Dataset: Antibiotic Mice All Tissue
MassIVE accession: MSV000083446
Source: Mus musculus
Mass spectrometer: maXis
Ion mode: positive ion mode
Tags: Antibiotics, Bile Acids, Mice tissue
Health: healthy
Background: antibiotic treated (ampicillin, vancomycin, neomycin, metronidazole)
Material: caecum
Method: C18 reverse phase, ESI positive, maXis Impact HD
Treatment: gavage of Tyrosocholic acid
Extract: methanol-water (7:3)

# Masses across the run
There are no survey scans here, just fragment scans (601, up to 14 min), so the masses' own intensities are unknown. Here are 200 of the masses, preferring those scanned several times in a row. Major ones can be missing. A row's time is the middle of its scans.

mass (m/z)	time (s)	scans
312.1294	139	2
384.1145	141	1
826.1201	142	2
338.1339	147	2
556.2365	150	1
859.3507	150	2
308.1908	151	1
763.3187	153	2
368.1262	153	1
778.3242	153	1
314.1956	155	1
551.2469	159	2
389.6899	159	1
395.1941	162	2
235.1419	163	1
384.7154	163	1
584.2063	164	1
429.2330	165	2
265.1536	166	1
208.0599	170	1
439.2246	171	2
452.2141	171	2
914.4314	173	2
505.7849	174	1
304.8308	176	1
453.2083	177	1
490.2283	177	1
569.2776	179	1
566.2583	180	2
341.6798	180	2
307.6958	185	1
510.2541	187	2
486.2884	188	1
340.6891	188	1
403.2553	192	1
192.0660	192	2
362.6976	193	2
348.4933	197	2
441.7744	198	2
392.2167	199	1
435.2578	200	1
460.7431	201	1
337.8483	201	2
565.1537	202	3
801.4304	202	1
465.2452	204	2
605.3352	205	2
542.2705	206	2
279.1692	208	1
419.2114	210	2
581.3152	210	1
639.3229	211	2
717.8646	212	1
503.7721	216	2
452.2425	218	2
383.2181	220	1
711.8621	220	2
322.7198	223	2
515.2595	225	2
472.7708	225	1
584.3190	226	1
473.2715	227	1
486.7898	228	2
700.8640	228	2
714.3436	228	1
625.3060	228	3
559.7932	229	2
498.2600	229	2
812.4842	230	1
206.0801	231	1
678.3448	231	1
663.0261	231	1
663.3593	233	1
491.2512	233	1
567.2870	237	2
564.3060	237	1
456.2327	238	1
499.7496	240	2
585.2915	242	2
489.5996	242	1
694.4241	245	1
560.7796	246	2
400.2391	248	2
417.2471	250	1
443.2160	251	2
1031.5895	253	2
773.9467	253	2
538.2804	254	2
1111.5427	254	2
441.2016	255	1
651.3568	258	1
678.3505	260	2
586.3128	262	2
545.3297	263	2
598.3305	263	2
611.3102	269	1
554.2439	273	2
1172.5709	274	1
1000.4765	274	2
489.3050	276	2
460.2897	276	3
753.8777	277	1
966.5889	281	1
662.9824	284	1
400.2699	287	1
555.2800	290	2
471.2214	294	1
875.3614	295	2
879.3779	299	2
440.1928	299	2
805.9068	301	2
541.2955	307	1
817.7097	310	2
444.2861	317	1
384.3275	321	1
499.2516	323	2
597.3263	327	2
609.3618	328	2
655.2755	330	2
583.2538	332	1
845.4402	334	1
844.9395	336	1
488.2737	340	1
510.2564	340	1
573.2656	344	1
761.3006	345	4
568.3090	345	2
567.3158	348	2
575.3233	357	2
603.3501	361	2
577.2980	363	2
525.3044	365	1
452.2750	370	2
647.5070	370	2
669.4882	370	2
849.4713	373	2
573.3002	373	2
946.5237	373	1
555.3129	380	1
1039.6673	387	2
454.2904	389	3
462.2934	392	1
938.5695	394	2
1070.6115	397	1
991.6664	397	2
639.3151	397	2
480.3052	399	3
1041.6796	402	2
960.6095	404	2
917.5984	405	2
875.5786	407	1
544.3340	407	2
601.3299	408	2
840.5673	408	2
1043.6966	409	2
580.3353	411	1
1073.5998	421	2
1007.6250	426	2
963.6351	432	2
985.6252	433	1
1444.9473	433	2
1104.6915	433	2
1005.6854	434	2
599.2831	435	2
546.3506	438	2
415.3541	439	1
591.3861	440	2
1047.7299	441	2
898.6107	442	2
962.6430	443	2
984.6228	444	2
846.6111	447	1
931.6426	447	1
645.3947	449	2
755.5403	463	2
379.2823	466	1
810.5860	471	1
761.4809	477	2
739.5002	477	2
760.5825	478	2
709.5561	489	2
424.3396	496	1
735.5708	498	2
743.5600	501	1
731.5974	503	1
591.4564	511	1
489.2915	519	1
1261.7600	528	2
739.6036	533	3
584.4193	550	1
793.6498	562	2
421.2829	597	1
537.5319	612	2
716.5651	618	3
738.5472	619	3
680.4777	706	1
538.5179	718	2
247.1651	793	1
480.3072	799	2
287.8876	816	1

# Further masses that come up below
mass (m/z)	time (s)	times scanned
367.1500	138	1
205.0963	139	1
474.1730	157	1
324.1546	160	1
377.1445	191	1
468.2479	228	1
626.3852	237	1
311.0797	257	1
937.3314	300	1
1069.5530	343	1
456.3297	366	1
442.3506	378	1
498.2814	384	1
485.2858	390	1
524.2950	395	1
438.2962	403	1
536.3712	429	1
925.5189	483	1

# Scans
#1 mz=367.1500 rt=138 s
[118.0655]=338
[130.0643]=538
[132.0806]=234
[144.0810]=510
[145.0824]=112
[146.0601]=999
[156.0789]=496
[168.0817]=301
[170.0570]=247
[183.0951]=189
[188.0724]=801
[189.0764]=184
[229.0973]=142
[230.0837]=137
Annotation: [M+H]+ of C17H22N2O7; probably 1-beta-D-Glucopyranosyl-L-tryptophan, NC(Cc1cn(C2OC(CO)C(O)C(O)C2O)c2ccccc12)C(=O)O or a near isomer. Estimated probability 0.83.
Ranked candidates for C17H22N2O7 [M+H]+:
- 1-beta-D-Glucopyranosyl-L-tryptophan, NC(Cc1cn(C2OC(CO)C(O)C(O)C2O)c2ccccc12)C(=O)O: 0.33
- Tryptophan 2-C-mannoside, NC(Cc1c(C2OC(CO)C(O)C(O)C2O)[nH]c2ccccc12)C(=O)O: 0.25
- NC(Cc1c[nH]c2ccccc12)C(=O)OC1C(O)OC(CO)C(O)C1O: 0.05
- O=C(O)C(Cc1c[nH]c2ccccc12)NC1OC(CO)C(O)C(O)C1O: 0.03
- none of these: 0.34
Fragment ions:
- 118.0655 = C8H8N+
- 130.0643 = C9H8N+
- 132.0806 = C9H10N+
- 144.0810 = C10H10N+
- 146.0601 = C9H8NO+
- 170.0570 = C8H10O4+•
- 229.0973 = C13H13N2O2+
- 230.0837 = C16H10N2+•

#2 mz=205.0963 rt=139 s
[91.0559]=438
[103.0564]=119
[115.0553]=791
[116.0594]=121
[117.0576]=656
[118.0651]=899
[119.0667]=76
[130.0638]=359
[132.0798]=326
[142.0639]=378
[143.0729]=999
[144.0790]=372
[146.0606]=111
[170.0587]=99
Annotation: C11H12N2O2, seen as [M+H]+. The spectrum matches Tryptophan, NC(Cc1c[nH]c2ccccc12)C(=O)O (MSI level 2).
Fragment ions:
- 117.0576 = C8H7N+•
- 118.0651 = C8H8N+ (loss of C3H5NO2)
- 130.0638 = C9H8N+ indolylmethyl (quinolinium)
- 132.0798 = C9H10N+ (loss of C2H3NO2)
- 142.0639 = C10H8N+ (loss of CH5NO2)
- 143.0729 = C10H9N+•
- 146.0606 = C9H8NO+ (loss of C2H5NO)
- 170.0587 = C11H8NO+ (loss of H2O + NH3)

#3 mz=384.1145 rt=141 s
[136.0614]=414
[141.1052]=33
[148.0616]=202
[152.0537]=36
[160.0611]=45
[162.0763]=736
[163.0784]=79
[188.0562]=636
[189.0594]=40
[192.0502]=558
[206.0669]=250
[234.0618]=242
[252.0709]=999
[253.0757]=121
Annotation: C14H17N5O8, seen as [M+H]+. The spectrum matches S-N6-succinyladenosine, O=C(O)CC(Nc1ncnc2c1ncn2C1OC(CO)C(O)C1O)C(=O)O (MSI level 2).
Fragment ions:
- 136.0614 = C5H6N5+ protonated adenine
- 148.0616 = C6H6N5+

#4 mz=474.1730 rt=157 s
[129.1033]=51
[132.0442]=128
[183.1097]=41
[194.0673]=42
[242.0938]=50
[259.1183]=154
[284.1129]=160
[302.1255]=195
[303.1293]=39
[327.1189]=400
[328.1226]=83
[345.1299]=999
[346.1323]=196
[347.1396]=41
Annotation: [M+H]+ of C20H23N7O7, probably Folinic acid, Nc1nc(=O)c2c([nH]1)NCC(CNc1ccc(C(=O)NC(CCC(=O)O)C(=O)O)cc1)N2C=O. Estimated probability 0.73.
Ranked candidates for C20H23N7O7 [M+H]+:
- Folinic acid, Nc1nc(=O)c2c([nH]1)NCC(CNc1ccc(C(=O)NC(CCC(=O)O)C(=O)O)cc1)N2C=O: 0.73
- CN1C(=O)c2nc(N)nc(=O)n2CC1CNc1ccc(C(=O)NC(CCC(=O)O)C(=O)O)cc1: 0.05
- 10-Formyltetrahydrofolate, Nc1nc2c(c(=O)[nH]1)NC(CN(C=O)c1ccc(C(=O)NC(CCC(=O)O)C(=O)O)cc1)CN2: 0.03
- none of these: 0.19
Fragment ions:
- 132.0442 = C8H6NO+
- 194.0673 = C7H8N5O2+
- 345.1299 = C15H17N6O4+

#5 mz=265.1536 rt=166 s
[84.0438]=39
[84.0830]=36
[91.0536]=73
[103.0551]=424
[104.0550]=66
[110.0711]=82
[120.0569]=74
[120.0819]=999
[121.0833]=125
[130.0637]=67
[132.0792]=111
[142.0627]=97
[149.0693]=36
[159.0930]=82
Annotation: [M+H]+ of C14H20N2O3; a weak lead is Phenylalanylvaline, CC(C)C(NC(=O)C(N)Cc1ccccc1)C(=O)O or something close to it.

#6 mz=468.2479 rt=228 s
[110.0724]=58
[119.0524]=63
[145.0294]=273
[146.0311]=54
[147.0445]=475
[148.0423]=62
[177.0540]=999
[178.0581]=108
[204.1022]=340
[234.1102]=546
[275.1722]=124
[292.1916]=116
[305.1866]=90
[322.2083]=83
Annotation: [M+H]+ of C26H33N3O5; a weak lead is COc1cc(C=CC(=O)NCCCCNCCCNC(=O)C=Cc2ccc(O)cc2)ccc1O or something close to it. Estimated probability 0.52.
Ranked candidates for C26H33N3O5 [M+H]+:
- COc1cc(C=CC(=O)NCCCCNCCCNC(=O)C=Cc2ccc(O)cc2)ccc1O: 0.06
- COc1cc(C=CC(=O)NCCCNCCCCNC(=O)C=Cc2ccc(O)cc2)ccc1O: 0.05
- COc1cc(C=CC(=O)N(CCCCN)CCCNC(=O)C=Cc2ccc(O)cc2)ccc1O: 0.04
- COc1cc(C=CC(=O)N(CCCN)CCCCNC(=O)C=Cc2ccc(O)cc2)ccc1O: 0.04
- COc1cc(C=CC(=O)NCCCN(CCCCN)C(=O)C=Cc2ccc(O)cc2)ccc1O: 0.03
- none of these: 0.78
Fragment ions:
- 147.0445 = C9H7O2+
- 177.0540 = C10H9O3+
- 204.1022 = C12H14NO2+
- 234.1102 = C13H16NO3+
- 292.1916 = C17H26NO3+
- 305.1866 = C17H25N2O3+

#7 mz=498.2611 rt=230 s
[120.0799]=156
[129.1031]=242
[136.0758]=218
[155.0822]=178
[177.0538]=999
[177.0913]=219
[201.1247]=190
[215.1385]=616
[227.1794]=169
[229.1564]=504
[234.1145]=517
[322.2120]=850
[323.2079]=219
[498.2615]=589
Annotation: [M+H]+ of C27H35N3O6; probably Di-feruloyl-spermidine, COc1cc(C=CC(=O)NCCCCNCCCNC(=O)C=Cc2ccc(O)c(OC)c2)ccc1O or a near isomer. This scan alone may not settle the call. Estimated probability 0.76.
Ranked candidates for C27H35N3O6 [M+H]+:
- Di-feruloyl-spermidine, COc1cc(C=CC(=O)NCCCCNCCCNC(=O)C=Cc2ccc(O)c(OC)c2)ccc1O: 0.44
- COc1cc(C=CC(=O)NCCCN(CCCCN)C(=O)C=Cc2ccc(O)c(OC)c2)ccc1O: 0.08
- COc1cc(C=CC(=O)NCCCCN(CCCN)C(=O)C=Cc2ccc(O)c(OC)c2)ccc1O: 0.06
- COc1cc(C=CC(=O)N(CCCCNCCCN)C(=O)C=Cc2ccc(O)c(OC)c2)ccc1O: 0.03
- none of these: 0.39
Fragment ions:
- 136.0758 = C8H10NO+
- 155.0822 = C7H11N2O2+
- 177.0538 = C10H9O3+
- 177.0913 = C11H13O2+
- 201.1247 = C12H15N3+•
- 215.1385 = C10H19N2O3+
- 227.1794 = C17H23+
- 234.1145 = C16H14N2+•
- 322.2120 = C17H28N3O3+
- 323.2079 = C18H29NO4+•
- 498.2615 = precursor

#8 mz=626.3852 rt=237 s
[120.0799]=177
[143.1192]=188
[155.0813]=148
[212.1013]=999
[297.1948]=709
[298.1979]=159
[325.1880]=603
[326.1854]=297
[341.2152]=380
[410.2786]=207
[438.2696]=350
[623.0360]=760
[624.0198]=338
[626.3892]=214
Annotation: [M+H]+ of C29H51N7O8; a weak lead is CCC(C)C(NC(=O)CNC(=O)C(CC(C)C)NC(=O)C1CCCN1)C(=O)NC(C(=O)NCC(=O)NCC(=O)O)C(C)CC or something close to it. Estimated probability 0.51.
Fragment ions:
- 155.0813 = C7H11N2O2+
- 212.1013 = C9H14N3O3+
- 297.1948 = C19H25N2O+
- 326.1854 = C19H24N3O2+
- 438.2696 = C21H36N5O5+
- 626.3892 = precursor

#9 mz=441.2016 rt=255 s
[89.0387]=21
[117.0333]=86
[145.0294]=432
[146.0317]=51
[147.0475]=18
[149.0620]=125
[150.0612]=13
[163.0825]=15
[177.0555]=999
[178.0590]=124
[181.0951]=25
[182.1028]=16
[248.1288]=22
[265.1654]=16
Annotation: [M+H]+ of C24H28N2O6, probably Diferuloyl putrescine, COc1cc(C=CC(=O)NCCCCNC(=O)C=Cc2ccc(O)c(OC)c2)ccc1O. Estimated probability 0.84.
Ranked candidates for C24H28N2O6 [M+H]+:
- Diferuloyl putrescine, COc1cc(C=CC(=O)NCCCCNC(=O)C=Cc2ccc(O)c(OC)c2)ccc1O: 0.84
- none of these: 0.16
Fragment ions:
- 117.0333 = C8H5O+
- 177.0555 = C13H7N+•

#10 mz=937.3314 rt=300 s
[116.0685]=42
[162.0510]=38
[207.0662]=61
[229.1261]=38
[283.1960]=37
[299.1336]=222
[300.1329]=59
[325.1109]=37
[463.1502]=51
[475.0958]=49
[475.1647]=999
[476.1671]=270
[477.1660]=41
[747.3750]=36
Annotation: [M+H]+ of C45H52N4O18; a weak lead is Bilirubin diglucuronide, C=CC1=C(C)C(=Cc2[nH]c(Cc3[nH]c(C=C4NC(=O)C(C)=C4C=C)c(C)c3CCC(=O)OC3OC(C(=O)O)C(O)C(O)C3O)c(CCC(=O)OC3OC(C(=O)O)C(O)C(O)C3O)c2C)NC1=O or something close to it. Estimated probability 0.50. Likely class: Tetrapyrroles and derivatives.
Ranked candidates for C45H52N4O18 [M+H]+:
- Bilirubin diglucuronide, C=CC1=C(C)C(=Cc2[nH]c(Cc3[nH]c(C=C4NC(=O)C(C)=C4C=C)c(C)c3CCC(=O)OC3OC(C(=O)O)C(O)C(O)C3O)c(CCC(=O)OC3OC(C(=O)O)C(O)C(O)C3O)c2C)NC1=O: 0.34
- C=CC1=C(C)C(=Cc2[nH]c(Cc3[nH]c(C=C4NC(=O)C(C)=C4C=C)c(C)c3CCC(=O)OC3C(O)C(O)OC(C(=O)O)C3O)c(CCC(=O)OC3C(O)C(O)OC(C(=O)O)C3O)c2C)NC1=O: 0.04
- none of these: 0.62
Fragment ions:
- 207.0662 = C12H7N4+
- 300.1329 = C16H18N3O3+

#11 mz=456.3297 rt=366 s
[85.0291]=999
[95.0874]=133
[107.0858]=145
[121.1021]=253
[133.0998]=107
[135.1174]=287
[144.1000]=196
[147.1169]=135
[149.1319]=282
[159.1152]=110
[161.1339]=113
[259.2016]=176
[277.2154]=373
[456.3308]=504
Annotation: acylcarnitine; CAR 18:2;O2; C25H45NO6; [M+H]+. Only the carbons, unsaturation and extra oxygens of the chain are known.
Fragment ions:
- 85.0291 = C4H5O2+
- 107.0858 = C8H11+
- 133.0998 = C10H13+
- 135.1174 = C10H15+
- 147.1169 = C11H15+
- 149.1319 = C11H17+
- 159.1152 = C12H15+
- 277.2154 = C18H29O2+
- 456.3308 = precursor

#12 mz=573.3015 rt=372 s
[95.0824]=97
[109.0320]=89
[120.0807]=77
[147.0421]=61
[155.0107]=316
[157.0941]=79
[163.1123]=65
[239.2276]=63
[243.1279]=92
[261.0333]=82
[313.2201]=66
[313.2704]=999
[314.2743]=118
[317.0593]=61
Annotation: Probably LPI 16:0, C25H49O12P, as [M+H]+. Estimated probability 0.76.
Fragment ions:
- 155.0107 = C3H8O5P+
- 163.1123 = C11H15O+
- 313.2704 = C19H37O3+

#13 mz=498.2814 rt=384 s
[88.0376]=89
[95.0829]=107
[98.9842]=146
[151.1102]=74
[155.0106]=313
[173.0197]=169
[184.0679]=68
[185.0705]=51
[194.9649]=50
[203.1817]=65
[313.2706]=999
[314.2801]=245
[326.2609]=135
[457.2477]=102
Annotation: A weak lead: LPS 16:0, C22H44NO9P, [M+H]+. Estimated probability 0.66.
Fragment ions:
- 98.9842 = H4O4P+
- 151.1102 = C10H15O+
- 155.0106 = C3H8O5P+
- 173.0197 = C3H10O6P+
- 313.2706 = C19H37O3+

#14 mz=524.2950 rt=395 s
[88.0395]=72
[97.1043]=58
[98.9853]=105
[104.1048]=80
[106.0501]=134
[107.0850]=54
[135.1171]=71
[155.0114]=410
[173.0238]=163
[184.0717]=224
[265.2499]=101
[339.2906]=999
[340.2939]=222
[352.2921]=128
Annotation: A weak lead: LPS 18:1, C24H46NO9P, [M+H]+. Estimated probability 0.62.
Fragment ions:
- 88.0395 = C3H6NO2+
- 106.0501 = C3H8NO3+
- 107.0850 = C8H11+
- 135.1171 = C10H15+
- 184.0717 = C5H15NO4P+
- 265.2499 = C18H33O+
- 339.2906 = C21H39O3+

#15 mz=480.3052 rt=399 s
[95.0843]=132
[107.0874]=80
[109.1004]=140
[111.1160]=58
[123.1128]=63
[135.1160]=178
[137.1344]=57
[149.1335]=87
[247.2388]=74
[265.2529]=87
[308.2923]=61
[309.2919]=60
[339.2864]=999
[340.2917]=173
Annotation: lysophosphatidylethanolamine; LPE 18:1; C23H46NO7P; [M+H]+.
Fragment ions:
- 95.0843 = C7H11+
- 109.1004 = C8H13+
- 111.1160 = C8H15+
- 135.1160 = C10H15+
- 265.2529 = C18H33O+
- 308.2923 = C20H38NO+
- 339.2864 = C21H39O3+

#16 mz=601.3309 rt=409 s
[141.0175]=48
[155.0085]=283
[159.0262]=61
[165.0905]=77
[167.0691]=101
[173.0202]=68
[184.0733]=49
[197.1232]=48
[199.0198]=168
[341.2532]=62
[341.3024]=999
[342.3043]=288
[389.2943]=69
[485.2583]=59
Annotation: Probably LPI 18:0, C27H53O12P, as [M+H]+. Estimated probability 0.76.
Fragment ions:
- 141.0175 = C6H5O4+
- 165.0905 = C10H13O2+
- 167.0691 = C9H11O3+
- 173.0202 = C3H10O6P+
- 341.3024 = C21H41O3+

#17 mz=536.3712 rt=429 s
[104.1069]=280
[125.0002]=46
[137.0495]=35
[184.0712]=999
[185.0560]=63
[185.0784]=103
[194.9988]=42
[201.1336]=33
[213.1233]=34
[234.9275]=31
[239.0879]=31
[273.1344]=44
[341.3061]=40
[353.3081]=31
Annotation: [M+H]+ of LPC 19:1, C27H54NO7P (rule-based lipid annotation).
Fragment ions:
- 104.1069 = C5H14NO+
- 125.0002 = C2H6O4P+
- 185.0560 = C5H14O5P+

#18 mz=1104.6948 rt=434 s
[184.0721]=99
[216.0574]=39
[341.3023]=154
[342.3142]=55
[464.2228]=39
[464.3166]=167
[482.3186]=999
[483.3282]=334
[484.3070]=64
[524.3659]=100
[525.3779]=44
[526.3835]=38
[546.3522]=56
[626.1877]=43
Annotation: A weak lead: LPC 20:4, C28H50NO7P, [2M+NH4]+. Another ion of the same compound would help confirm this. Estimated probability 0.68.
Fragment ions:
- 341.3023 = C21H41O3+
- 342.3142 = C24H40N+
- 626.1877 = C23H38N3O13P2+

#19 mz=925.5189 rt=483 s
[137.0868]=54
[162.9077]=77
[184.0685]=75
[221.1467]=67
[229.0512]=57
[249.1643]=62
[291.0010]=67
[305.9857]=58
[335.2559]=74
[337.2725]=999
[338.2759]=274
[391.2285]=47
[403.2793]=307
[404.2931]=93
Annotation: [M+H]+ of C45H82O15P2; probably CCCCCC=CCC=CCCCCCCCC(=O)OCC(O)COP(=O)(O)OCC(O)COP(=O)(O)OCC(O)COC(=O)CCCCCCCC=CCC=CCCCCC or a near isomer. Estimated probability 0.73.
Ranked candidates for C45H82O15P2 [M+H]+:
- CCCCCC=CCC=CCCCCCCCC(=O)OCC(O)COP(=O)(O)OCC(O)COP(=O)(O)OCC(O)COC(=O)CCCCCCCC=CCC=CCCCCC: 0.31
- DLCL 36:4, CCCCCC=CC=CCCCCCCCCC(=O)OCC(O)COP(=O)(O)OCC(O)COP(=O)(O)OCC(O)COC(=O)CCCCCCCCC=CC=CCCCCC: 0.08
- CCC=CC=CC=CCCCCCCCCCC(=O)OCC(O)COP(=O)(O)OCC(O)COP(=O)(O)OCC(O)COC(=O)CCCCCCCCCC=CCCCCCC: 0.06
- CCC=CCC=CCC=CCCCCCCCC(=O)OCC(O)COP(=O)(O)OCC(O)COP(=O)(O)OCC(O)COC(=O)CCCCCCCCCC=CCCCCCC: 0.05
- CCC=CCC=CCC=CCCCCCCCC(=O)OCC(O)COP(=O)(O)OCC(O)COP(=O)(O)OCC(O)COC(=O)CCCCCCCC=CCCCCCCCC: 0.05
- none of these: 0.45
Fragment ions:
- 249.1643 = C19H21+
- 291.0010 = C6H13O9P2+
- 335.2559 = C21H35O3+
- 337.2725 = C21H37O3+

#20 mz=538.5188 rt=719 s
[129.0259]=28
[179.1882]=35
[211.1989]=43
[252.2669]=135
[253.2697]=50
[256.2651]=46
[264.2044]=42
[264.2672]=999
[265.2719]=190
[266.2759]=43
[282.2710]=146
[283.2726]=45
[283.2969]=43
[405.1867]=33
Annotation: Probably Cer 34:1;O2, C34H67NO3, as [M+H]+. This scan alone may not settle the call. Estimated probability 0.72.
Fragment ions:
- 252.2669 = C17H34N+
- 264.2672 = C18H34N+
- 283.2969 = C19H39O+

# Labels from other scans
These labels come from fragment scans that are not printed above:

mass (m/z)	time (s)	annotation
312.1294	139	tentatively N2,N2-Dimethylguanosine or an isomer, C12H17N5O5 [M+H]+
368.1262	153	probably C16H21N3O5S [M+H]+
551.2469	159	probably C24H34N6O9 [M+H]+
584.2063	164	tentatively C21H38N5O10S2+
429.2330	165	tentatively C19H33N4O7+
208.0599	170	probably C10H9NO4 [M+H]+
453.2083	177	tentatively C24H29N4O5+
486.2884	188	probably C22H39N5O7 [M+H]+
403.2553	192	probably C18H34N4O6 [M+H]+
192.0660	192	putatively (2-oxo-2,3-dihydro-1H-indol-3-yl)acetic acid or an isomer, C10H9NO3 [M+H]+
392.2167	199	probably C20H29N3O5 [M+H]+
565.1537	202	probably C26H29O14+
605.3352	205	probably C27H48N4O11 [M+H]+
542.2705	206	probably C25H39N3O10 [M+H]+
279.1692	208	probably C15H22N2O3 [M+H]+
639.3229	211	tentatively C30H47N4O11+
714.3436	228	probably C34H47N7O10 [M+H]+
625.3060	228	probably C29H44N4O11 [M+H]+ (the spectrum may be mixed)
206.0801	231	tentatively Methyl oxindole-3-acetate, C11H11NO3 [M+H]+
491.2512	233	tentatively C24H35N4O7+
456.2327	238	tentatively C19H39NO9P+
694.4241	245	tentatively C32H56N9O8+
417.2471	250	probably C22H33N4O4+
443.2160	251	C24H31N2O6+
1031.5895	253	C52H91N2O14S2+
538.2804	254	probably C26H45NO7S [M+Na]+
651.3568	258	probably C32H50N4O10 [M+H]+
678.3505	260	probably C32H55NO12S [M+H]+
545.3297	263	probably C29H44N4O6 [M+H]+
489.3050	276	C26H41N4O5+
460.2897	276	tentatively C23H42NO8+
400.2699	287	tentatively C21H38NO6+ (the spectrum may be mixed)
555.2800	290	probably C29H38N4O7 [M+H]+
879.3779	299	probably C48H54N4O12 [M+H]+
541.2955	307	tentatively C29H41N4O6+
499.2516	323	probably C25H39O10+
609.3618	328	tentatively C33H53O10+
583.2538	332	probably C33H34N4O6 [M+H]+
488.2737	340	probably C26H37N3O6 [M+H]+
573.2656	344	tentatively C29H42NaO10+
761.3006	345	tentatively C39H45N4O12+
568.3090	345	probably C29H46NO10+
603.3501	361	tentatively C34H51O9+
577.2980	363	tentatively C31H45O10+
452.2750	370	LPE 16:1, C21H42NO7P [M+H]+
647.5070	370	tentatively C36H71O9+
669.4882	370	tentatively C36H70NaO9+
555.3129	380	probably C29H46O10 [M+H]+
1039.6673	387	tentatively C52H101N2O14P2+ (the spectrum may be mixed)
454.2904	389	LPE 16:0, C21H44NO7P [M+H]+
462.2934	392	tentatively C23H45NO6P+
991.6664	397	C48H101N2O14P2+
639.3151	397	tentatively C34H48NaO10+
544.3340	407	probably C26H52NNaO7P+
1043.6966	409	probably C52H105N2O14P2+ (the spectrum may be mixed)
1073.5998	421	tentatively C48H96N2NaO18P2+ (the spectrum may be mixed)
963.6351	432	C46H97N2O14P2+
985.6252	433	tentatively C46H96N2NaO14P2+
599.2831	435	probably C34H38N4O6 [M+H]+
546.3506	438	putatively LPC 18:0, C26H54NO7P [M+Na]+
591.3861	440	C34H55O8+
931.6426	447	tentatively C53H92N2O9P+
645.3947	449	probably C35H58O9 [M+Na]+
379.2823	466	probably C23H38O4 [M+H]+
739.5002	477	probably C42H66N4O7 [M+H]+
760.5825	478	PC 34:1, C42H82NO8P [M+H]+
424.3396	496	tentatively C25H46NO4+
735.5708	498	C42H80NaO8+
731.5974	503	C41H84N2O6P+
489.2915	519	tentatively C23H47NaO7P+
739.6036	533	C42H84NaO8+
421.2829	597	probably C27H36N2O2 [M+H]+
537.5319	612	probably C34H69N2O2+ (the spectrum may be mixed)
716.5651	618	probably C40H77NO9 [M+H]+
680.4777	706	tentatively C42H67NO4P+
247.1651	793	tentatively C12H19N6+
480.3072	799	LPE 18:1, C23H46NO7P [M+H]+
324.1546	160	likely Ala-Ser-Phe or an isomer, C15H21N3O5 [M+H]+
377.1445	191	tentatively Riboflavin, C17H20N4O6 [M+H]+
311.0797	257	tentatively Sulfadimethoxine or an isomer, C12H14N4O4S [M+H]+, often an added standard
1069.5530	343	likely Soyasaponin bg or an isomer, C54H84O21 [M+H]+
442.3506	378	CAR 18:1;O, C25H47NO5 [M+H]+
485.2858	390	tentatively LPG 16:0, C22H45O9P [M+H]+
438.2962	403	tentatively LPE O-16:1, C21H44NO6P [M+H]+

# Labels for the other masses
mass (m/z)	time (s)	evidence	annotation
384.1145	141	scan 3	putatively S-N6-succinyladenosine, C14H17N5O8 [M+H]+
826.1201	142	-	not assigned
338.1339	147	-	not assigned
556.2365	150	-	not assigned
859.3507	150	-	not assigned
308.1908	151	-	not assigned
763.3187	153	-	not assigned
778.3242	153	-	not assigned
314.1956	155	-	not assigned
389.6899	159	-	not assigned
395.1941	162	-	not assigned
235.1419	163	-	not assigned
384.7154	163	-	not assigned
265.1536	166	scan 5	tentatively Phenylalanylvaline or an isomer, C14H20N2O3 [M+H]+
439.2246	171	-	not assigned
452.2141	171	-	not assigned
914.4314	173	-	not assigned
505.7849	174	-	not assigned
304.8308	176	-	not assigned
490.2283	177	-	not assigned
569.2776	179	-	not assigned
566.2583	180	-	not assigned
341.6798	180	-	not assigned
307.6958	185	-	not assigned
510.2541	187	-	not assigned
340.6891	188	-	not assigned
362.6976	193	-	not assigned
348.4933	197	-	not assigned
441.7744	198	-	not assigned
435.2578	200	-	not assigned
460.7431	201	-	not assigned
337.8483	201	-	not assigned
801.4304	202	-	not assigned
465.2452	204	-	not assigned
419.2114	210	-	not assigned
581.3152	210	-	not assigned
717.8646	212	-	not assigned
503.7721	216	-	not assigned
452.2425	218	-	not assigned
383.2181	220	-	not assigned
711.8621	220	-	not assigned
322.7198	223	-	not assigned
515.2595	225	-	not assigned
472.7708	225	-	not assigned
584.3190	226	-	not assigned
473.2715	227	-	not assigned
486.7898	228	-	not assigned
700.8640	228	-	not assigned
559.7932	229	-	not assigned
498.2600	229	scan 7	likely Di-feruloyl-spermidine or an isomer, C27H35N3O6 [M+H]+
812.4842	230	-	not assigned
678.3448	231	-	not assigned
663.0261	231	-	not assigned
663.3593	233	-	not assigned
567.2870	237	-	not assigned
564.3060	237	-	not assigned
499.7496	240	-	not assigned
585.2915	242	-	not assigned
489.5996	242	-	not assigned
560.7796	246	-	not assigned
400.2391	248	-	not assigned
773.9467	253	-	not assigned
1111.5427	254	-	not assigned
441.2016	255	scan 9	likely Diferuloyl putrescine, C24H28N2O6 [M+H]+
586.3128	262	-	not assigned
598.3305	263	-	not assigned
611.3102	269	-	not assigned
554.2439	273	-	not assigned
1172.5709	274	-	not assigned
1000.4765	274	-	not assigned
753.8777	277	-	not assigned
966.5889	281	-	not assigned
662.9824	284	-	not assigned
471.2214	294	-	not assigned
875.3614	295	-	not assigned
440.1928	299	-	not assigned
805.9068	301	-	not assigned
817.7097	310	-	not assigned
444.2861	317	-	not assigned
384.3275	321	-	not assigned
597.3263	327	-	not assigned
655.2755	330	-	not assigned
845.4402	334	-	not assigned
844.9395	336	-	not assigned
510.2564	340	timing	probably [M+Na]+ of the molecule that gives 488.2737 (C26H37N3O6)
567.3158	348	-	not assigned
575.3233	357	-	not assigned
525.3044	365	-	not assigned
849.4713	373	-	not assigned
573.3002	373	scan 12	likely LPI 16:0, C25H49O12P [M+H]+
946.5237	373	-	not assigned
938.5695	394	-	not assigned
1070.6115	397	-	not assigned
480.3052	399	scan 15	LPE 18:1, C23H46NO7P [M+H]+
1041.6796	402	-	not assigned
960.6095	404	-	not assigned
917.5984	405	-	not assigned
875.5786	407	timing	probably [2M+H]+ of the molecule that gives 438.2962 (tentatively LPE O-16:1)
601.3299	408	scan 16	likely LPI 18:0, C27H53O12P [M+H]+
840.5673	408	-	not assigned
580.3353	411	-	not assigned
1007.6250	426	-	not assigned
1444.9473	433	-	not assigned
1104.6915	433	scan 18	tentatively LPC 20:4, C28H50NO7P [2M+NH4]+
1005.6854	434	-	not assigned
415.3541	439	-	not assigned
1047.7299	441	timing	probably [2M+H]+ of the molecule that gives 546.3506 (putatively LPC 18:0)
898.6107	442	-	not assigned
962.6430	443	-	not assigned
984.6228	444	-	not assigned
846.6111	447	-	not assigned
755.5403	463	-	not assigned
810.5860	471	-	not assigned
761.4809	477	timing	probably [M+Na]+ of the molecule that gives 739.5002 (C42H66N4O7)
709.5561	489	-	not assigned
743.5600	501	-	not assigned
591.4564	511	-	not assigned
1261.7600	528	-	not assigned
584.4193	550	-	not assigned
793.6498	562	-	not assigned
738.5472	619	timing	probably [M+Na]+ of the molecule that gives 716.5651 (C40H77NO9)
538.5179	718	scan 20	likely Cer 34:1;O2, C34H67NO3 [M+H]+
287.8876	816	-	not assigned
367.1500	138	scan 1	likely 1-beta-D-Glucopyranosyl-L-tryptophan or an isomer, C17H22N2O7 [M+H]+
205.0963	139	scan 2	putatively Tryptophan, C11H12N2O2 [M+H]+
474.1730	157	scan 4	likely Folinic acid, C20H23N7O7 [M+H]+
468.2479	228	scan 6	tentatively COc1cc(C=CC(=O)NCCCCNCCCNC(=O)C=Cc2ccc(O)cc2)ccc1O or an isomer, C26H33N3O5 [M+H]+
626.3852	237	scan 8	tentatively CCC(C)C(NC(=O)CNC(=O)C(CC(C)C)NC(=O)C1CCCN1)C(=O)NC(C(=O)NCC(=O)NCC(=O)O)C(C)CC or an isomer, C29H51N7O8 [M+H]+
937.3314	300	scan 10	tentatively Bilirubin diglucuronide or an isomer, C45H52N4O18 [M+H]+
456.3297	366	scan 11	CAR 18:2;O2, C25H45NO6 [M+H]+
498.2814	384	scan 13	tentatively LPS 16:0, C22H44NO9P [M+H]+
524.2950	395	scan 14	tentatively LPS 18:1, C24H46NO9P [M+H]+
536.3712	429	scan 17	LPC 19:1, C27H54NO7P [M+H]+
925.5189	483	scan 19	likely CCCCCC=CCC=CCCCCCCCC(=O)OCC(O)COP(=O)(O)OCC(O)COP(=O)(O)OCC(O)COC(=O)CCCCCCCC=CCC=CCCCCC or an isomer, C45H82O15P2 [M+H]+

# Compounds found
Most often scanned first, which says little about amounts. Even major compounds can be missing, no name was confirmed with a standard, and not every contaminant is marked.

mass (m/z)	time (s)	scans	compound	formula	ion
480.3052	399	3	LPE 18:1	C23H46NO7P	[M+H]+
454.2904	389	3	LPE 16:0	C21H44NO7P	[M+H]+
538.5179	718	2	likely Cer 34:1;O2	C34H67NO3	[M+H]+
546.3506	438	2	putatively LPC 18:0	C26H54NO7P	[M+Na]+
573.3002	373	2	likely LPI 16:0	C25H49O12P	[M+H]+
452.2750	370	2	LPE 16:1	C21H42NO7P	[M+H]+
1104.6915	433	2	tentatively LPC 20:4	C28H50NO7P	[2M+NH4]+
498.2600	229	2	likely Di-feruloyl-spermidine or an isomer	C27H35N3O6	[M+H]+
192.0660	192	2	putatively (2-oxo-2,3-dihydro-1H-indol-3-yl)acetic acid or an isomer	C10H9NO3	[M+H]+
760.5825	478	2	PC 34:1	C42H82NO8P	[M+H]+
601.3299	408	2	likely LPI 18:0	C27H53O12P	[M+H]+
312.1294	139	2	tentatively N2,N2-Dimethylguanosine or an isomer	C12H17N5O5	[M+H]+
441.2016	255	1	likely Diferuloyl putrescine	C24H28N2O6	[M+H]+
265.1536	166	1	tentatively Phenylalanylvaline or an isomer	C14H20N2O3	[M+H]+
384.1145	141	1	putatively S-N6-succinyladenosine	C14H17N5O8	[M+H]+
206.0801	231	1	tentatively Methyl oxindole-3-acetate	C11H11NO3	[M+H]+
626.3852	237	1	tentatively CCC(C)C(NC(=O)CNC(=O)C(CC(C)C)NC(=O)C1CCCN1)C(=O)NC(C(=O)NCC(=O)NCC(=O)O)C(C)CC or an isomer	C29H51N7O8	[M+H]+
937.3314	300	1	tentatively Bilirubin diglucuronide or an isomer	C45H52N4O18	[M+H]+
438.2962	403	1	tentatively LPE O-16:1	C21H44NO6P	[M+H]+
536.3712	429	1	LPC 19:1	C27H54NO7P	[M+H]+
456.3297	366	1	CAR 18:2;O2	C25H45NO6	[M+H]+
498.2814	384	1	tentatively LPS 16:0	C22H44NO9P	[M+H]+
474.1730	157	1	likely Folinic acid	C20H23N7O7	[M+H]+
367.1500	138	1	likely 1-beta-D-Glucopyranosyl-L-tryptophan or an isomer	C17H22N2O7	[M+H]+
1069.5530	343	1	likely Soyasaponin bg or an isomer	C54H84O21	[M+H]+
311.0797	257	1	tentatively Sulfadimethoxine or an isomer, often an added standard	C12H14N4O4S	[M+H]+
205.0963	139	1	putatively Tryptophan	C11H12N2O2	[M+H]+
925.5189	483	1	likely CCCCCC=CCC=CCCCCCCCC(=O)OCC(O)COP(=O)(O)OCC(O)COP(=O)(O)OCC(O)COC(=O)CCCCCCCC=CCC=CCCCCC or an isomer	C45H82O15P2	[M+H]+
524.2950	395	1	tentatively LPS 18:1	C24H46NO9P	[M+H]+
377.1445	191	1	tentatively Riboflavin	C17H20N4O6	[M+H]+
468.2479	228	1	tentatively COc1cc(C=CC(=O)NCCCCNCCCNC(=O)C=Cc2ccc(O)cc2)ccc1O or an isomer	C26H33N3O5	[M+H]+
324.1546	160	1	likely Ala-Ser-Phe or an isomer	C15H21N3O5	[M+H]+
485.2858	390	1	tentatively LPG 16:0	C22H45O9P	[M+H]+
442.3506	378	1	CAR 18:1;O	C25H47NO5	[M+H]+